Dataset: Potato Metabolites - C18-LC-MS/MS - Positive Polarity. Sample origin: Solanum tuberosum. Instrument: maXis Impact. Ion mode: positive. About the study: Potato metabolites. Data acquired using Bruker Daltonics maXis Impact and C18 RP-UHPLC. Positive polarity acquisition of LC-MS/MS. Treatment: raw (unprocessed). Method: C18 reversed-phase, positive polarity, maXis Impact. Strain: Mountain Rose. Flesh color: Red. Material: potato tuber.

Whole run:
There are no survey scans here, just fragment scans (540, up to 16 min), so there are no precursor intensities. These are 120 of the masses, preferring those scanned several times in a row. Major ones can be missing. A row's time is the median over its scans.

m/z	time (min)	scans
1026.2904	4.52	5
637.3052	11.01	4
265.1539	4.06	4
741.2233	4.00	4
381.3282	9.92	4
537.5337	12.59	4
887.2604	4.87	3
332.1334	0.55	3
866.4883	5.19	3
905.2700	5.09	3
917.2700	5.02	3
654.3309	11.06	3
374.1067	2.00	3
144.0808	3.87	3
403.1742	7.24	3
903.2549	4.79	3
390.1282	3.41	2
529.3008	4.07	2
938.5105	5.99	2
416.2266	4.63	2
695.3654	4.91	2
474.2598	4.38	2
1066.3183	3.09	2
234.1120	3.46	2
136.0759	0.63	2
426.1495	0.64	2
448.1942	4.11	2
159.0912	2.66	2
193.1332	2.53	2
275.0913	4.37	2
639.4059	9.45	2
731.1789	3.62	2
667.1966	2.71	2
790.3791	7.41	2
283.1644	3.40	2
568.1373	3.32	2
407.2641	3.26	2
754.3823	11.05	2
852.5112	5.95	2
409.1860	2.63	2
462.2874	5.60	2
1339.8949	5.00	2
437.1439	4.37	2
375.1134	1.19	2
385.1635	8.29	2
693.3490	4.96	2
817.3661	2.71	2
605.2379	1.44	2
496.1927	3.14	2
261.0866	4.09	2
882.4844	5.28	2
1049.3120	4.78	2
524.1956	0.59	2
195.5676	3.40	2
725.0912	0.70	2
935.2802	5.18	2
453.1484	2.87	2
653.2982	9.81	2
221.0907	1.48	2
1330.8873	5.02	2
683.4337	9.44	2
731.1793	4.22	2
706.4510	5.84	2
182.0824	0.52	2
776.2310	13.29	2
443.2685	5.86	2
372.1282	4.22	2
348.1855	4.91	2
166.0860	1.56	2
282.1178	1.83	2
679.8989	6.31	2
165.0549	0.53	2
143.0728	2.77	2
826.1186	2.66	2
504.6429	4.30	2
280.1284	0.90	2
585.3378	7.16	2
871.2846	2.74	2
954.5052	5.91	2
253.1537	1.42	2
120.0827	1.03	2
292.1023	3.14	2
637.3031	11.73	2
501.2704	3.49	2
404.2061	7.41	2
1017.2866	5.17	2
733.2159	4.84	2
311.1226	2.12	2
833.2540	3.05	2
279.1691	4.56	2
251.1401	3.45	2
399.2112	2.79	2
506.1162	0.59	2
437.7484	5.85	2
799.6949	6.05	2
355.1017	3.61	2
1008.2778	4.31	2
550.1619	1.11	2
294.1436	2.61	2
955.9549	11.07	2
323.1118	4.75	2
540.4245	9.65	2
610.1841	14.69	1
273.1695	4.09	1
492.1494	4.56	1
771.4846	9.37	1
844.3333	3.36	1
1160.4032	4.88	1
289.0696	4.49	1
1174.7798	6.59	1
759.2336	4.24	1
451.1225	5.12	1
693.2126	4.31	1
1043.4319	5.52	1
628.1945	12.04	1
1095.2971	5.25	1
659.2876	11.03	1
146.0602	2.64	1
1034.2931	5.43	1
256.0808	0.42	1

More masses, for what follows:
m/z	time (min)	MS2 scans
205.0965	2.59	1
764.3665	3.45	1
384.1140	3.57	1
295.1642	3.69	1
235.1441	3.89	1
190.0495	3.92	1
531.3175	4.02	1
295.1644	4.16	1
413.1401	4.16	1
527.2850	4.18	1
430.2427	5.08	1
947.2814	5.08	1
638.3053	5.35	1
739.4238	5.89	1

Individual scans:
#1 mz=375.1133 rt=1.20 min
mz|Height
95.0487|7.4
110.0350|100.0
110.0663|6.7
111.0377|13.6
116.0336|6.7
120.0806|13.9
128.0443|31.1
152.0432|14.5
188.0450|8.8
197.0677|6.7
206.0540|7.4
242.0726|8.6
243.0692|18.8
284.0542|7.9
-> [M+H]+ of C13H18N4O9; best candidate, uncertain: Nc1c(C(=O)NC(CC(=O)O)C(=O)O)ncn1C1OC(CO)C(O)C1O.
Peak assignments: 95.0487 C6H7O+ | 110.0350 C4H4N3O+ | 116.0336 C4H6NO3+ | 120.0806 C8H10N+ | 188.0450 C9H6N3O2+ | 197.0677 C7H9N4O3+
Structure candidates for C13H18N4O9 [M+H]+, most likely first: Nc1c(C(=O)NC(CC(=O)O)C(=O)O)ncn1C1OC(CO)C(O)C1O 0.64 | something else 0.36

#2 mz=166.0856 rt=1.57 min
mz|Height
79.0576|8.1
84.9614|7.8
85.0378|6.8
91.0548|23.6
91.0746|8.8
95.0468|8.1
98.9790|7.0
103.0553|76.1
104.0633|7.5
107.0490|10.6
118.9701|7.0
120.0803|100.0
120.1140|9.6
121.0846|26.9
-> [M+H]+ of C9H11NO2, probably Phenylalanine, NC(Cc1ccccc1)C(=O)O. A better scan would help confirm this.
Peak assignments: 91.0548 C7H7+ benzyl/tropylium | 107.0490 C7H7O+ loss of C2H5NO | 120.0803 C8H10N+ phenylalanine immonium
Structure candidates for C9H11NO2 [M+H]+, most likely first: Phenylalanine, NC(Cc1ccccc1)C(=O)O 0.74 | 2-amino-2-cyclohepta-2,4,6-trien-1-ylacetic acid, NC(C(=O)O)C1C=CC=CC=C1 0.06 | something else 0.20

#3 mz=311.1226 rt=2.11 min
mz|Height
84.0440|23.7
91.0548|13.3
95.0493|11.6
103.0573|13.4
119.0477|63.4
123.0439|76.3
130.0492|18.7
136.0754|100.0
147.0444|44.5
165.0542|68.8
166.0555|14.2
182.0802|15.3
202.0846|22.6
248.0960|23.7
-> C14H18N2O6, [M+H]+: Glutamyltyrosine or an isomer (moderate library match). NC(CCC(O)=NC(Cc1ccc(O)cc1)C(=O)O)C(=O)O.
Peak assignments: 84.0440 C4H6NO+ | 91.0548 C7H7+ | 95.0493 C6H7O+ | 123.0439 C7H7O2+ | 130.0492 C5H8NO3+ | 136.0754 C8H10NO+ | 147.0444 C9H7O2+ | 165.0542 C9H9O3+ | 182.0802 C9H12NO3+

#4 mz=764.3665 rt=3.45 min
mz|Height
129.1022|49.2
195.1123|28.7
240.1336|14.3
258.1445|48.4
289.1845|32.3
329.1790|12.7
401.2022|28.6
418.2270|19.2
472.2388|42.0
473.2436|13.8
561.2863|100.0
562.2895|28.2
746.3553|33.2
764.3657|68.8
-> Tentatively CC(=O)NC1C(O)OC(CO)C(O)C1OC(C)C(=O)NC(C)C(=O)NC(CCC(=O)NC(CCCCN)C(=O)NC(C)C(=O)NC(C)C(=O)O)C(=O)O or a related isomer (C31H53N7O15, [M+H]+).
Peak assignments: 129.1022 C6H13N2O+ | 195.1123 C10H15N2O2+ | 240.1336 C11H18N3O3+ | 258.1445 C11H20N3O4+ | 746.3553 C31H52N7O14+ loss of H2O | 764.3657 precursor

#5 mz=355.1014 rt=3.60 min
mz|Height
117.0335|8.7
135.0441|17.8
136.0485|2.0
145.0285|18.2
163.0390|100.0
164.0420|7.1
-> [M+H]+, C16H18O9, O=C(C=Cc1ccc(O)c(O)c1)OC1CC(O)(C(=O)O)CC(O)C1O, Chlorogenic Acid [level 2] Ambiguous: Cryptochlorogenic acid (O=C(C=Cc1ccc(O)c(O)c1)OC1C(O)CC(O)(C(=O)O)CC1O) fits too.
Peak assignments: 117.0335 C8H5O+ | 135.0441 C8H7O2+ | 145.0285 C9H5O2+ | 163.0390 C9H7O3+

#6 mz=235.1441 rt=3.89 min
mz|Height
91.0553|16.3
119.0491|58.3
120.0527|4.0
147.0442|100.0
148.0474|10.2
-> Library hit: Coumaroyl putrescin; C13H18N2O2; [M+H]+; NCCCCNC(=O)C=Cc1ccc(O)cc1. No standard was run, so an isomer is possible.
Peak assignments: 119.0491 C8H7O+ | 147.0442 C9H7O2+ coumaroyl acylium

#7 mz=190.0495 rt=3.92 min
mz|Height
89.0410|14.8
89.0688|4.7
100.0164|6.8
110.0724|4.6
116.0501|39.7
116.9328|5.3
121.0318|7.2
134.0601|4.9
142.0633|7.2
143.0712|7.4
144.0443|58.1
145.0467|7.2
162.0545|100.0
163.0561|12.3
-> [M+H]+ of C10H7NO3, probably Kynurenic acid, O=C(O)c1cc(=O)c2ccccc2[nH]1. Class: Quinolines and derivatives. A better scan would help confirm this.
Peak assignments: 116.0501 C8H6N+ loss of C2H2O3 | 134.0601 C8H8NO+ loss of C2O2 | 144.0443 C9H6NO+ loss of CH2O2 | 162.0545 C9H8NO2+ loss of CO
Structure candidates for C10H7NO3 [M+H]+, most likely first: Kynurenic acid, O=C(O)c1cc(=O)c2ccccc2[nH]1 0.74 | 8-hydroxy-2-quinolinecarboxylic acid, O=C(O)c1ccc2cccc(O)c2n1 0.05 | something else 0.21

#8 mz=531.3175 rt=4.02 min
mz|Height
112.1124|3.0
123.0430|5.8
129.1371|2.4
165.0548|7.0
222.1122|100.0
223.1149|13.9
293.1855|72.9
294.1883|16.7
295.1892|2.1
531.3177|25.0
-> [M+H]+ of C28H42N4O6, probably Kukoamine A, O=C(CCc1ccc(O)c(O)c1)NCCCNCCCCNCCCNC(=O)CCc1ccc(O)c(O)c1.
Peak assignments: 165.0548 C9H9O3+ | 222.1122 C12H16NO3+ | 293.1855 C16H25N2O3+ | 531.3177 precursor
Structure candidates for C28H42N4O6 [M+H]+, most likely first: Kukoamine A, O=C(CCc1ccc(O)c(O)c1)NCCCNCCCCNCCCNC(=O)CCc1ccc(O)c(O)c1 0.80 | Kukoamine B, NCCCN(CCCCNCCCNC(=O)CCc1ccc(O)c(O)c1)C(=O)CCc1ccc(O)c(O)c1 0.14 | something else 0.06

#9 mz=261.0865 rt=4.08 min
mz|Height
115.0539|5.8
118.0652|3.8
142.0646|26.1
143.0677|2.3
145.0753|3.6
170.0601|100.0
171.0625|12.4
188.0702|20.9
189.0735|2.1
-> [M+H]+ of C13H12N2O4; best candidate, uncertain: O=C(O)C1Cc2c([nH]c3ccccc23)C(C(=O)O)N1.
Peak assignments: 115.0539 C9H7+ | 142.0646 C10H8N+ | 170.0601 C11H8NO+ loss of C2H5NO3 | 188.0702 C11H10NO2+ loss of C2H3NO2
Structure candidates for C13H12N2O4 [M+H]+, most likely first: O=C(O)C1Cc2c([nH]c3ccccc23)C(C(=O)O)N1 0.59 | something else 0.41

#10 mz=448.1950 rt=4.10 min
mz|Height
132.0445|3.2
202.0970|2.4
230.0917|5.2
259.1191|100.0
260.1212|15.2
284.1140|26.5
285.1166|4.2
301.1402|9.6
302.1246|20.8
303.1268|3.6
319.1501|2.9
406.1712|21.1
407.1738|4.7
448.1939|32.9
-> [M+H]+ of C19H25N7O6; best candidate, uncertain: NC1=NC2NCC(CNc3ccc(C(=O)NC(CCC(=O)O)C(=O)O)cc3)NC2C(=O)N1.
Peak assignments: 230.0917 C12H12N3O2+ | 302.1246 C14H16N5O3+ | 406.1712 C18H24N5O6+ loss of CH2N2 | 448.1939 precursor
Structure candidates for C19H25N7O6 [M+H]+, most likely first: NC1=NC2NCC(CNc3ccc(C(=O)NC(CCC(=O)O)C(=O)O)cc3)NC2C(=O)N1 0.59 | something else 0.41

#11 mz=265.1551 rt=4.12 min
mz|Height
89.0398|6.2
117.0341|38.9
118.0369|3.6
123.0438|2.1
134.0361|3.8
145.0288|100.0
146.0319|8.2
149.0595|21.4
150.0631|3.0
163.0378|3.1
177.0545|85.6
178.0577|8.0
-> Neutral formula C14H20N2O3 ([M+H]+); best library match Feruloylputrescine, SMILES COc1cc(C=CC(=O)NCCCCN)ccc1O. A positional isomer or stereoisomer could give the same spectrum.
Peak assignments: 117.0341 C8H5O+ | 145.0288 C9H5O2+ | 149.0595 C9H9O2+ | 177.0545 C10H9O3+ feruloyl acylium

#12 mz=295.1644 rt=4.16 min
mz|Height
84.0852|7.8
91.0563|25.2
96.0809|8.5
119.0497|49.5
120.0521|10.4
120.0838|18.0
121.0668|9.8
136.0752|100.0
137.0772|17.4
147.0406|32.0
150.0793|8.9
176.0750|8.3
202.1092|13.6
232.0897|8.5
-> Tentatively H-Leu-Tyr-OH, CC(C)CC(N)C(=O)NC(Cc1ccc(O)cc1)C(=O)O or a related isomer (C15H22N2O4, [M+H]+).
Peak assignments: 96.0809 C6H10N+ | 119.0497 C8H7O+ | 136.0752 C8H10NO+ | 147.0406 C4H7N2O4+ | 202.1092 C12H14N2O+•

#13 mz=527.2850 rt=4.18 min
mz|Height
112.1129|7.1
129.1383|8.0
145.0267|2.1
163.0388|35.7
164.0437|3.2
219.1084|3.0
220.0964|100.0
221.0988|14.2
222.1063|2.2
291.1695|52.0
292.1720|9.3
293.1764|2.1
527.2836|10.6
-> [M+H]+ of C28H38N4O6; best candidate, uncertain: O=C(C=Cc1ccc(O)c(O)c1)NCCCNCCCCNCCCNC(=O)C=Cc1ccc(O)c(O)c1.
Peak assignments: 112.1129 C7H14N+ | 129.1383 C7H17N2+ | 163.0388 C9H7O3+ | 220.0964 C12H14NO3+ | 291.1695 C16H23N2O3+ | 527.2836 precursor
Structure candidates for C28H38N4O6 [M+H]+, most likely first: O=C(C=Cc1ccc(O)c(O)c1)NCCCNCCCCNCCCNC(=O)C=Cc1ccc(O)c(O)c1 0.64 | NCCCNCCCCN(CCCNC(=O)C=Cc1ccc(O)c(O)c1)C(=O)C=Cc1ccc(O)c(O)c1 0.04 | NCCCN(CCCCN(CCCN)C(=O)C=Cc1ccc(O)c(O)c1)C(=O)C=Cc1ccc(O)c(O)c1 0.04 | something else 0.28

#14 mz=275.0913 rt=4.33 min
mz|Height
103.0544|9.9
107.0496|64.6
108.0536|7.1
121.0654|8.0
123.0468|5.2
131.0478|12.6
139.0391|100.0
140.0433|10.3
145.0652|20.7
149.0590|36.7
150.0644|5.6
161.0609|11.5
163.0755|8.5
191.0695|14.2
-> [M+H]+ of Afzelechin (C15H14O5); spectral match. Oc1ccc(C2Oc3cc(O)cc(O)c3CC2O)cc1 Stereochemistry is not determined.
Peak assignments: 103.0544 C8H7+ | 107.0496 C7H7O+ hydroxybenzyl | 121.0654 C8H9O+ | 139.0391 C7H7O3+ | 145.0652 C10H9O+ | 149.0590 C9H9O2+ | 163.0755 C10H11O2+ | 191.0695 C11H11O3+ loss of C4H4O2

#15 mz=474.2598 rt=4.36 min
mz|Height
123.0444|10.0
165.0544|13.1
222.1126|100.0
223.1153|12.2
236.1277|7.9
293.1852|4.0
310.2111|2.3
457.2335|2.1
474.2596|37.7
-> [M+H]+ of C25H35N3O6, probably Di-dihydrocaffeoyl spermidine, O=C(CCc1ccc(O)c(O)c1)NCCCCNCCCNC(=O)CCc1ccc(O)c(O)c1.
Peak assignments: 123.0444 C7H7O2+ | 165.0544 C9H9O3+ | 222.1126 C12H16NO3+ | 236.1277 C13H18NO3+ | 293.1852 C16H25N2O3+ | 474.2596 precursor
Structure candidates for C25H35N3O6 [M+H]+, most likely first: Di-dihydrocaffeoyl spermidine, O=C(CCc1ccc(O)c(O)c1)NCCCCNCCCNC(=O)CCc1ccc(O)c(O)c1 0.81 | NCCCCN(CCCNC(=O)CCc1ccc(O)c(O)c1)C(=O)CCc1ccc(O)c(O)c1 0.06 | NCCCNCCCCN(C(=O)CCc1ccc(O)c(O)c1)C(=O)CCc1ccc(O)c(O)c1 0.03 | NCCCN(CCCCNC(=O)CCc1ccc(O)c(O)c1)C(=O)CCc1ccc(O)c(O)c1 0.03 | something else 0.07

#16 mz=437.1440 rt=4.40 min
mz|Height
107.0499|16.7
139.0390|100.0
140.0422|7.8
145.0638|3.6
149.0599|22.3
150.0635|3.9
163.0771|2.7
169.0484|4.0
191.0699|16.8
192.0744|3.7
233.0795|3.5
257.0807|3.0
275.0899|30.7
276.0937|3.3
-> C21H24O10, [M+H]+, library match (level 2). SMILES OCC1OC(Oc2cc(O)c3c(c2)OC(c2ccc(O)cc2)C(O)C3)C(O)C(O)C1O Regioisomers cannot be ruled out by MS2.
Peak assignments: 107.0499 C7H7O+ | 139.0390 C7H7O3+ | 149.0599 C9H9O2+ | 191.0699 C11H11O3+ | 257.0807 C15H13O4+ | 275.0899 C15H15O5+

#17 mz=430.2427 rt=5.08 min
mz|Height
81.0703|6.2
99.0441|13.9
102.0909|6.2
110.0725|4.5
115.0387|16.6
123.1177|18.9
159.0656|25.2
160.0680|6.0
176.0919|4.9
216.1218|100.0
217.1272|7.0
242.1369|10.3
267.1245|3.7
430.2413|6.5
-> [M+H]+ of C21H35NO8, probably COC(=O)CCC(=O)OCCN1C(C)(C)CC(OC(=O)CCC(=O)OC)CC1(C)C. Class: Carboxylic acids and derivatives.
Peak assignments: 81.0703 C6H9+ | 99.0441 C5H7O2+ | 102.0909 C5H12NO+ | 115.0387 C5H7O3+ | 123.1177 C9H15+ | 159.0656 C7H11O4+ | 176.0919 C7H14NO4+ | 216.1218 C10H18NO4+ | 430.2413 precursor
Structure candidates for C21H35NO8 [M+H]+, most likely first: COC(=O)CCC(=O)OCCN1C(C)(C)CC(OC(=O)CCC(=O)OC)CC1(C)C 0.76 | something else 0.24

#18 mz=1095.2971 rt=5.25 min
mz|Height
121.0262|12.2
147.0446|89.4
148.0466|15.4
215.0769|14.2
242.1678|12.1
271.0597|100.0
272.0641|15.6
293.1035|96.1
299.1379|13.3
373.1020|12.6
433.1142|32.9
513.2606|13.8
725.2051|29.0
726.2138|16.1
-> Tentatively COc1cc(C=CC(=O)OCC2OC(OC3C(Oc4cc5c(OC6OC(CO)C(O)C(O)C6O)cc(O)cc5[o+]c4-c4ccc(O)cc4)OC(COC(=O)C=Cc4ccc(O)c(O)c4)C(O)C3O)C(O)C(O)C2O)ccc1O or a related isomer (C52H55O26, [M]+).
Peak assignments: 147.0446 C9H7O2+ | 215.0769 C6H15O8+ | 242.1678 C17H22O+• | 271.0597 C15H11O5+ | 293.1035 C15H17O6+ | 433.1142 C21H21O10+ | 725.2051 C36H37O16+

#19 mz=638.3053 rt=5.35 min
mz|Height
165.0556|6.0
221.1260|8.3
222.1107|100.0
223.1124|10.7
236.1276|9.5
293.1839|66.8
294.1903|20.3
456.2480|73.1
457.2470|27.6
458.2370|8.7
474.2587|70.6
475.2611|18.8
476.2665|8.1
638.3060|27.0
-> [M+H]+ of C34H43N3O9; best candidate, uncertain: O=C(CCc1ccc(O)c(O)c1)NCCCCN(CCCNC(=O)CCc1ccc(O)c(O)c1)C(=O)CCc1ccc(O)c(O)c1. Class: Phenols.
Peak assignments: 165.0556 C9H9O3+ | 236.1276 C13H18NO3+ | 456.2480 C25H34N3O5+ | 457.2470 C29H33N2O3+ | 458.2370 C22H36NO9+ | 474.2587 C25H36N3O6+ | 638.3060 precursor
Structure candidates for C34H43N3O9 [M+H]+, most likely first: O=C(CCc1ccc(O)c(O)c1)NCCCCN(CCCNC(=O)CCc1ccc(O)c(O)c1)C(=O)CCc1ccc(O)c(O)c1 0.58 | something else 0.42

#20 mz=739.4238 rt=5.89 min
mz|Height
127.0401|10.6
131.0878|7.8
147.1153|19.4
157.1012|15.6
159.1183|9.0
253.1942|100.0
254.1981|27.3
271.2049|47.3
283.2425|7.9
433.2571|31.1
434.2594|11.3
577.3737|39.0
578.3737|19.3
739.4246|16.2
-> Tentatively CC(CCC1(O)OC2CC3C4CC=C5CC(OC6OC(CO)C(O)C(O)C6O)CCC5(C)C4CCC3(C)C2C1C)COC1OC(CO)C(O)C(O)C1O or a related isomer (C39H64O14, [M+H-H2O]+).
Peak assignments: 157.1012 C12H13+ | 253.1942 C19H25+ | 271.2049 C19H27O+ | 283.2425 C21H31+ | 433.2571 C25H37O6+ | 577.3737 C33H53O8+ | 739.4246 precursor
Structure candidates, most likely first: CC(CCC1(O)OC2CC3C4CC=C5CC(OC6OC(CO)C(O)C(O)C6O)CCC5(C)C4CCC3(C)C2C1C)COC1OC(CO)C(O)C(O)C1O as [M+H-H2O]+ 0.13 | Funkioside C, CC1CCC2(OC1)OC1CC3C4CC=C5CC(OC6OC(CO)C(OC7OC(CO)C(O)C(O)C7O)C(O)C6O)CCC5(C)C4CCC3(C)C1C2C as [M+H]+ 0.13 | Melongoside F, CC1CCC2(OC1)OC1CC3C4CC=C5CC(OC6OC(CO)C(O)C(O)C6OC6OC(CO)C(O)C(O)C6O)CCC5(C)C4CCC3(C)C1C2C as [M+H]+ 0.07 | CC1CCC2(OC1)OC1CC3C4CC=C5CC(OC6OC(CO)C(O)C(OC7OC(CO)C(O)C(O)C7O)C6O)CCC5(C)C4CCC3(C)C1C2C as [M+H]+ 0.04 | something else 0.63

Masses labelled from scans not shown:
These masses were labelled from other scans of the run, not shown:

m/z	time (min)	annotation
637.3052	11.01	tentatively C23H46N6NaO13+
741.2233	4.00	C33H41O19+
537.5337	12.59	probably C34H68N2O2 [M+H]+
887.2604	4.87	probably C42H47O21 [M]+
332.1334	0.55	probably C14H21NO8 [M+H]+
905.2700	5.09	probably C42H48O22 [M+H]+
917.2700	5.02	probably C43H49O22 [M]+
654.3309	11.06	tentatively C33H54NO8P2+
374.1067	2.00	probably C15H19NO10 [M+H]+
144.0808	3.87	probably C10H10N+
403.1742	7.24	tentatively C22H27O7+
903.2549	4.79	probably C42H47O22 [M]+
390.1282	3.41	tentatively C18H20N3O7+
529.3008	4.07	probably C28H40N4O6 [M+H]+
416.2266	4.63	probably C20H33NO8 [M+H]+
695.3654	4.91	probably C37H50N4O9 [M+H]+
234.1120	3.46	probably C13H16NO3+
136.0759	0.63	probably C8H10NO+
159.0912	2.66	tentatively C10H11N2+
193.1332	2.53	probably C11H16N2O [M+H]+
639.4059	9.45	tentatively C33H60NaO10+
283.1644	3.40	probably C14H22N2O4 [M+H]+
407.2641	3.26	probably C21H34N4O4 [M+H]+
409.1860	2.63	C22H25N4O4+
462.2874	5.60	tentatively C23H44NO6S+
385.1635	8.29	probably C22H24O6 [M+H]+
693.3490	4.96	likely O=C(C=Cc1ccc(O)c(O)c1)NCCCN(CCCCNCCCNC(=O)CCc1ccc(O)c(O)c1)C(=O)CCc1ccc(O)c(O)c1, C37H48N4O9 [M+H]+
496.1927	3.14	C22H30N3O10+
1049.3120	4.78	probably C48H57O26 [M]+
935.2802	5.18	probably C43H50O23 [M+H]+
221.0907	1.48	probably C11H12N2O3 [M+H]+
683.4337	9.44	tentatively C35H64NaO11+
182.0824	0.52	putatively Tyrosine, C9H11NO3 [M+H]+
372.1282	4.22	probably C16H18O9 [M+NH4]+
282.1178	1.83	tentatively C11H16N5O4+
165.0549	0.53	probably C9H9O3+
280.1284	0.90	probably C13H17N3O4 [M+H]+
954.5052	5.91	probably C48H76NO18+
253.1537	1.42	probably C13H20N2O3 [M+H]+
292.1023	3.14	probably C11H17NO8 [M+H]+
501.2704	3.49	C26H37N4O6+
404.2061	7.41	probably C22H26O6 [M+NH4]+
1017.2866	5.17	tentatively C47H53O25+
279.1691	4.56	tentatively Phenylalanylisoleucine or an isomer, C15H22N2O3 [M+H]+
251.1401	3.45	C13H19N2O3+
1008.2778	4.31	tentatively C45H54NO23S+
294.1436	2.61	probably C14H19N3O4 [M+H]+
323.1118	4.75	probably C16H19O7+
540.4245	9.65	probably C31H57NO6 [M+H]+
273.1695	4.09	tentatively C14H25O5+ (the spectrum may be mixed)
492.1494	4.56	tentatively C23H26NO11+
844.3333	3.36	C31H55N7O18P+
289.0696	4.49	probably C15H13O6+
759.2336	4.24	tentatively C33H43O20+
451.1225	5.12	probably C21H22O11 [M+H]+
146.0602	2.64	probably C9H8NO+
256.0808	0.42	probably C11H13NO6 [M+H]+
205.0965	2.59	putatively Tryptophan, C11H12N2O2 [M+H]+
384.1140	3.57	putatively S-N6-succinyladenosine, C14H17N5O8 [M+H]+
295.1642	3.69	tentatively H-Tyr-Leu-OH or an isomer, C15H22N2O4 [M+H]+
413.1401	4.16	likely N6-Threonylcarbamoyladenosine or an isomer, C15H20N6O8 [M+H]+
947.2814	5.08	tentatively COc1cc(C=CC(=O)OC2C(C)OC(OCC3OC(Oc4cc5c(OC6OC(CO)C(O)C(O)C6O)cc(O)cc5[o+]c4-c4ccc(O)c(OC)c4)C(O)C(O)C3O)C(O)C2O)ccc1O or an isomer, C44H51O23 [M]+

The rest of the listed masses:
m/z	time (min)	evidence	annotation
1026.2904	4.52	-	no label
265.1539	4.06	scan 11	putatively Feruloylputrescine, C14H20N2O3 [M+H]+
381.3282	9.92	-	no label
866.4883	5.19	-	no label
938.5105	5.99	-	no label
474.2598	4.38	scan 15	likely Di-dihydrocaffeoyl spermidine, C25H35N3O6 [M+H]+
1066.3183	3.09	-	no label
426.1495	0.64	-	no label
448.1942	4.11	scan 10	tentatively NC1=NC2NCC(CNc3ccc(C(=O)NC(CCC(=O)O)C(=O)O)cc3)NC2C(=O)N1, C19H25N7O6 [M+H]+
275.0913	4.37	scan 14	putatively Afzelechin, C15H14O5 [M+H]+
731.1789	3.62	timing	probably [2M+Na]+ of the molecule that gives 355.1017 (putatively Chlorogenic Acid or an isomer)
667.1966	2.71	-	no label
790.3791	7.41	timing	probably [2M+NH4]+ of the molecule that gives 404.2061 (C22H26O6)
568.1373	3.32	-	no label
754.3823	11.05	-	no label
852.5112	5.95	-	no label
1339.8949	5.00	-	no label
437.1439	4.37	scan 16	putatively OCC1OC(Oc2cc(O)c3c(c2)OC(c2ccc(O)cc2)C(O)C3)C(O)C(O)C1O or an isomer, C21H24O10 [M+H]+
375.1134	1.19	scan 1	tentatively Nc1c(C(=O)NC(CC(=O)O)C(=O)O)ncn1C1OC(CO)C(O)C1O, C13H18N4O9 [M+H]+
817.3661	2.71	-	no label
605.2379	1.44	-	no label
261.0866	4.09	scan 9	tentatively O=C(O)C1Cc2c([nH]c3ccccc23)C(C(=O)O)N1, C13H12N2O4 [M+H]+
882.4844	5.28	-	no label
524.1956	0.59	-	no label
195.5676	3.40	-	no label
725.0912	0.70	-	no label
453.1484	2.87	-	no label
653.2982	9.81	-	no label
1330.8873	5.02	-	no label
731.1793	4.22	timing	probably [2M+Na]+ of the molecule that gives 372.1282 (C16H18O9)
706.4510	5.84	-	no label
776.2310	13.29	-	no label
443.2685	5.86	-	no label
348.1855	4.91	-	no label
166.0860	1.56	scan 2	likely Phenylalanine, C9H11NO2 [M+H]+
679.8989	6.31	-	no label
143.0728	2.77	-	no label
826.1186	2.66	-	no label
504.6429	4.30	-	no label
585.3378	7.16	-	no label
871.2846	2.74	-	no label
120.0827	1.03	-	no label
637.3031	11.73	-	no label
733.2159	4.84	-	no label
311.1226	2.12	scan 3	tentatively Glutamyltyrosine or an isomer, C14H18N2O6 [M+H]+
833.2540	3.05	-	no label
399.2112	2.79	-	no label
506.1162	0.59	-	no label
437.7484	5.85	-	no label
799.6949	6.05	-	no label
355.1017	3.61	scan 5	putatively Chlorogenic Acid or an isomer, C16H18O9 [M+H]+
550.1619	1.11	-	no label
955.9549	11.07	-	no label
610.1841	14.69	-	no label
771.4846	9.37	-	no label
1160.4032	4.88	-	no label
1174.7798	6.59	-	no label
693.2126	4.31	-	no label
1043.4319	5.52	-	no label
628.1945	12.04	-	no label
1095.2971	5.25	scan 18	tentatively COc1cc(C=CC(=O)OCC2OC(OC3C(Oc4cc5c(OC6OC(CO)C(O)C(O)C6O)cc(O)cc5[o+]c4-c4ccc(O)cc4)OC(COC(=O)C=Cc4ccc(O)c(O)c4)C(O)C3O)C(O)C(O)C2O)ccc1O or an isomer, C52H55O26 [M]+
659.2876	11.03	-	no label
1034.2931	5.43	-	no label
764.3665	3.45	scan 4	tentatively CC(=O)NC1C(O)OC(CO)C(O)C1OC(C)C(=O)NC(C)C(=O)NC(CCC(=O)NC(CCCCN)C(=O)NC(C)C(=O)NC(C)C(=O)O)C(=O)O or an isomer, C31H53N7O15 [M+H]+
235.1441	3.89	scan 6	putatively Coumaroyl putrescin, C13H18N2O2 [M+H]+
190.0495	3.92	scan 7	likely Kynurenic acid, C10H7NO3 [M+H]+
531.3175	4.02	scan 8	likely Kukoamine A, C28H42N4O6 [M+H]+
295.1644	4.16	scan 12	tentatively H-Leu-Tyr-OH or an isomer, C15H22N2O4 [M+H]+
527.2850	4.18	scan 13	tentatively O=C(C=Cc1ccc(O)c(O)c1)NCCCNCCCCNCCCNC(=O)C=Cc1ccc(O)c(O)c1, C28H38N4O6 [M+H]+
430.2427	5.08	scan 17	likely COC(=O)CCC(=O)OCCN1C(C)(C)CC(OC(=O)CCC(=O)OC)CC1(C)C, C21H35NO8 [M+H]+, usually a lab contaminant
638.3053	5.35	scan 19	tentatively O=C(CCc1ccc(O)c(O)c1)NCCCCN(CCCNC(=O)CCc1ccc(O)c(O)c1)C(=O)CCc1ccc(O)c(O)c1, C34H43N3O9 [M+H]+
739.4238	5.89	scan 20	tentatively CC(CCC1(O)OC2CC3C4CC=C5CC(OC6OC(CO)C(O)C(O)C6O)CCC5(C)C4CCC3(C)C2C1C)COC1OC(CO)C(O)C(O)C1O or an isomer, C39H64O14 [M+H-H2O]+

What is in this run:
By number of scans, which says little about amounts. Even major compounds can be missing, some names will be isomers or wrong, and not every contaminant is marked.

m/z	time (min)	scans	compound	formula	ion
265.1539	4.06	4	putatively Feruloylputrescine	C14H20N2O3	[M+H]+
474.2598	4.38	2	likely Di-dihydrocaffeoyl spermidine	C25H35N3O6	[M+H]+
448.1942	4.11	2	tentatively NC1=NC2NCC(CNc3ccc(C(=O)NC(CCC(=O)O)C(=O)O)cc3)NC2C(=O)N1	C19H25N7O6	[M+H]+
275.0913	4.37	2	putatively Afzelechin	C15H14O5	[M+H]+
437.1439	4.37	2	putatively OCC1OC(Oc2cc(O)c3c(c2)OC(c2ccc(O)cc2)C(O)C3)C(O)C(O)C1O or an isomer	C21H24O10	[M+H]+
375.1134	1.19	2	tentatively Nc1c(C(=O)NC(CC(=O)O)C(=O)O)ncn1C1OC(CO)C(O)C1O	C13H18N4O9	[M+H]+
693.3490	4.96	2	likely O=C(C=Cc1ccc(O)c(O)c1)NCCCN(CCCCNCCCNC(=O)CCc1ccc(O)c(O)c1)C(=O)CCc1ccc(O)c(O)c1	C37H48N4O9	[M+H]+
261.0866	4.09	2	tentatively O=C(O)C1Cc2c([nH]c3ccccc23)C(C(=O)O)N1	C13H12N2O4	[M+H]+
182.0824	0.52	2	putatively Tyrosine	C9H11NO3	[M+H]+
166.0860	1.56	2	likely Phenylalanine	C9H11NO2	[M+H]+
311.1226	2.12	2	tentatively Glutamyltyrosine or an isomer	C14H18N2O6	[M+H]+
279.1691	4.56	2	tentatively Phenylalanylisoleucine or an isomer	C15H22N2O3	[M+H]+
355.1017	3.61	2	putatively Chlorogenic Acid or an isomer	C16H18O9	[M+H]+
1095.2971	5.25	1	tentatively COc1cc(C=CC(=O)OCC2OC(OC3C(Oc4cc5c(OC6OC(CO)C(O)C(O)C6O)cc(O)cc5[o+]c4-c4ccc(O)cc4)OC(COC(=O)C=Cc4ccc(O)c(O)c4)C(O)C3O)C(O)C(O)C2O)ccc1O or an isomer	C52H55O26	[M]+
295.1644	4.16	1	tentatively H-Leu-Tyr-OH or an isomer	C15H22N2O4	[M+H]+
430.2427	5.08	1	likely COC(=O)CCC(=O)OCCN1C(C)(C)CC(OC(=O)CCC(=O)OC)CC1(C)C, usually a lab contaminant	C21H35NO8	[M+H]+
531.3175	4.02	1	likely Kukoamine A	C28H42N4O6	[M+H]+
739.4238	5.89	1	tentatively CC(CCC1(O)OC2CC3C4CC=C5CC(OC6OC(CO)C(O)C(O)C6O)CCC5(C)C4CCC3(C)C2C1C)COC1OC(CO)C(O)C(O)C1O or an isomer	C39H64O14	[M+H-H2O]+
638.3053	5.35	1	tentatively O=C(CCc1ccc(O)c(O)c1)NCCCCN(CCCNC(=O)CCc1ccc(O)c(O)c1)C(=O)CCc1ccc(O)c(O)c1	C34H43N3O9	[M+H]+
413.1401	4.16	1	likely N6-Threonylcarbamoyladenosine or an isomer	C15H20N6O8	[M+H]+
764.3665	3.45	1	tentatively CC(=O)NC1C(O)OC(CO)C(O)C1OC(C)C(=O)NC(C)C(=O)NC(CCC(=O)NC(CCCCN)C(=O)NC(C)C(=O)NC(C)C(=O)O)C(=O)O or an isomer	C31H53N7O15	[M+H]+
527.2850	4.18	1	tentatively O=C(C=Cc1ccc(O)c(O)c1)NCCCNCCCCNCCCNC(=O)C=Cc1ccc(O)c(O)c1	C28H38N4O6	[M+H]+
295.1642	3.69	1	tentatively H-Tyr-Leu-OH or an isomer	C15H22N2O4	[M+H]+
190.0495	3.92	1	likely Kynurenic acid	C10H7NO3	[M+H]+
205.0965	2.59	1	putatively Tryptophan	C11H12N2O2	[M+H]+
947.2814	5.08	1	tentatively COc1cc(C=CC(=O)OC2C(C)OC(OCC3OC(Oc4cc5c(OC6OC(CO)C(O)C(O)C6O)cc(O)cc5[o+]c4-c4ccc(O)c(OC)c4)C(O)C(O)C3O)C(O)C2O)ccc1O or an isomer	C44H51O23	[M]+
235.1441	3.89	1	putatively Coumaroyl putrescin	C13H18N2O2	[M+H]+
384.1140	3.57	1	putatively S-N6-succinyladenosine	C14H17N5O8	[M+H]+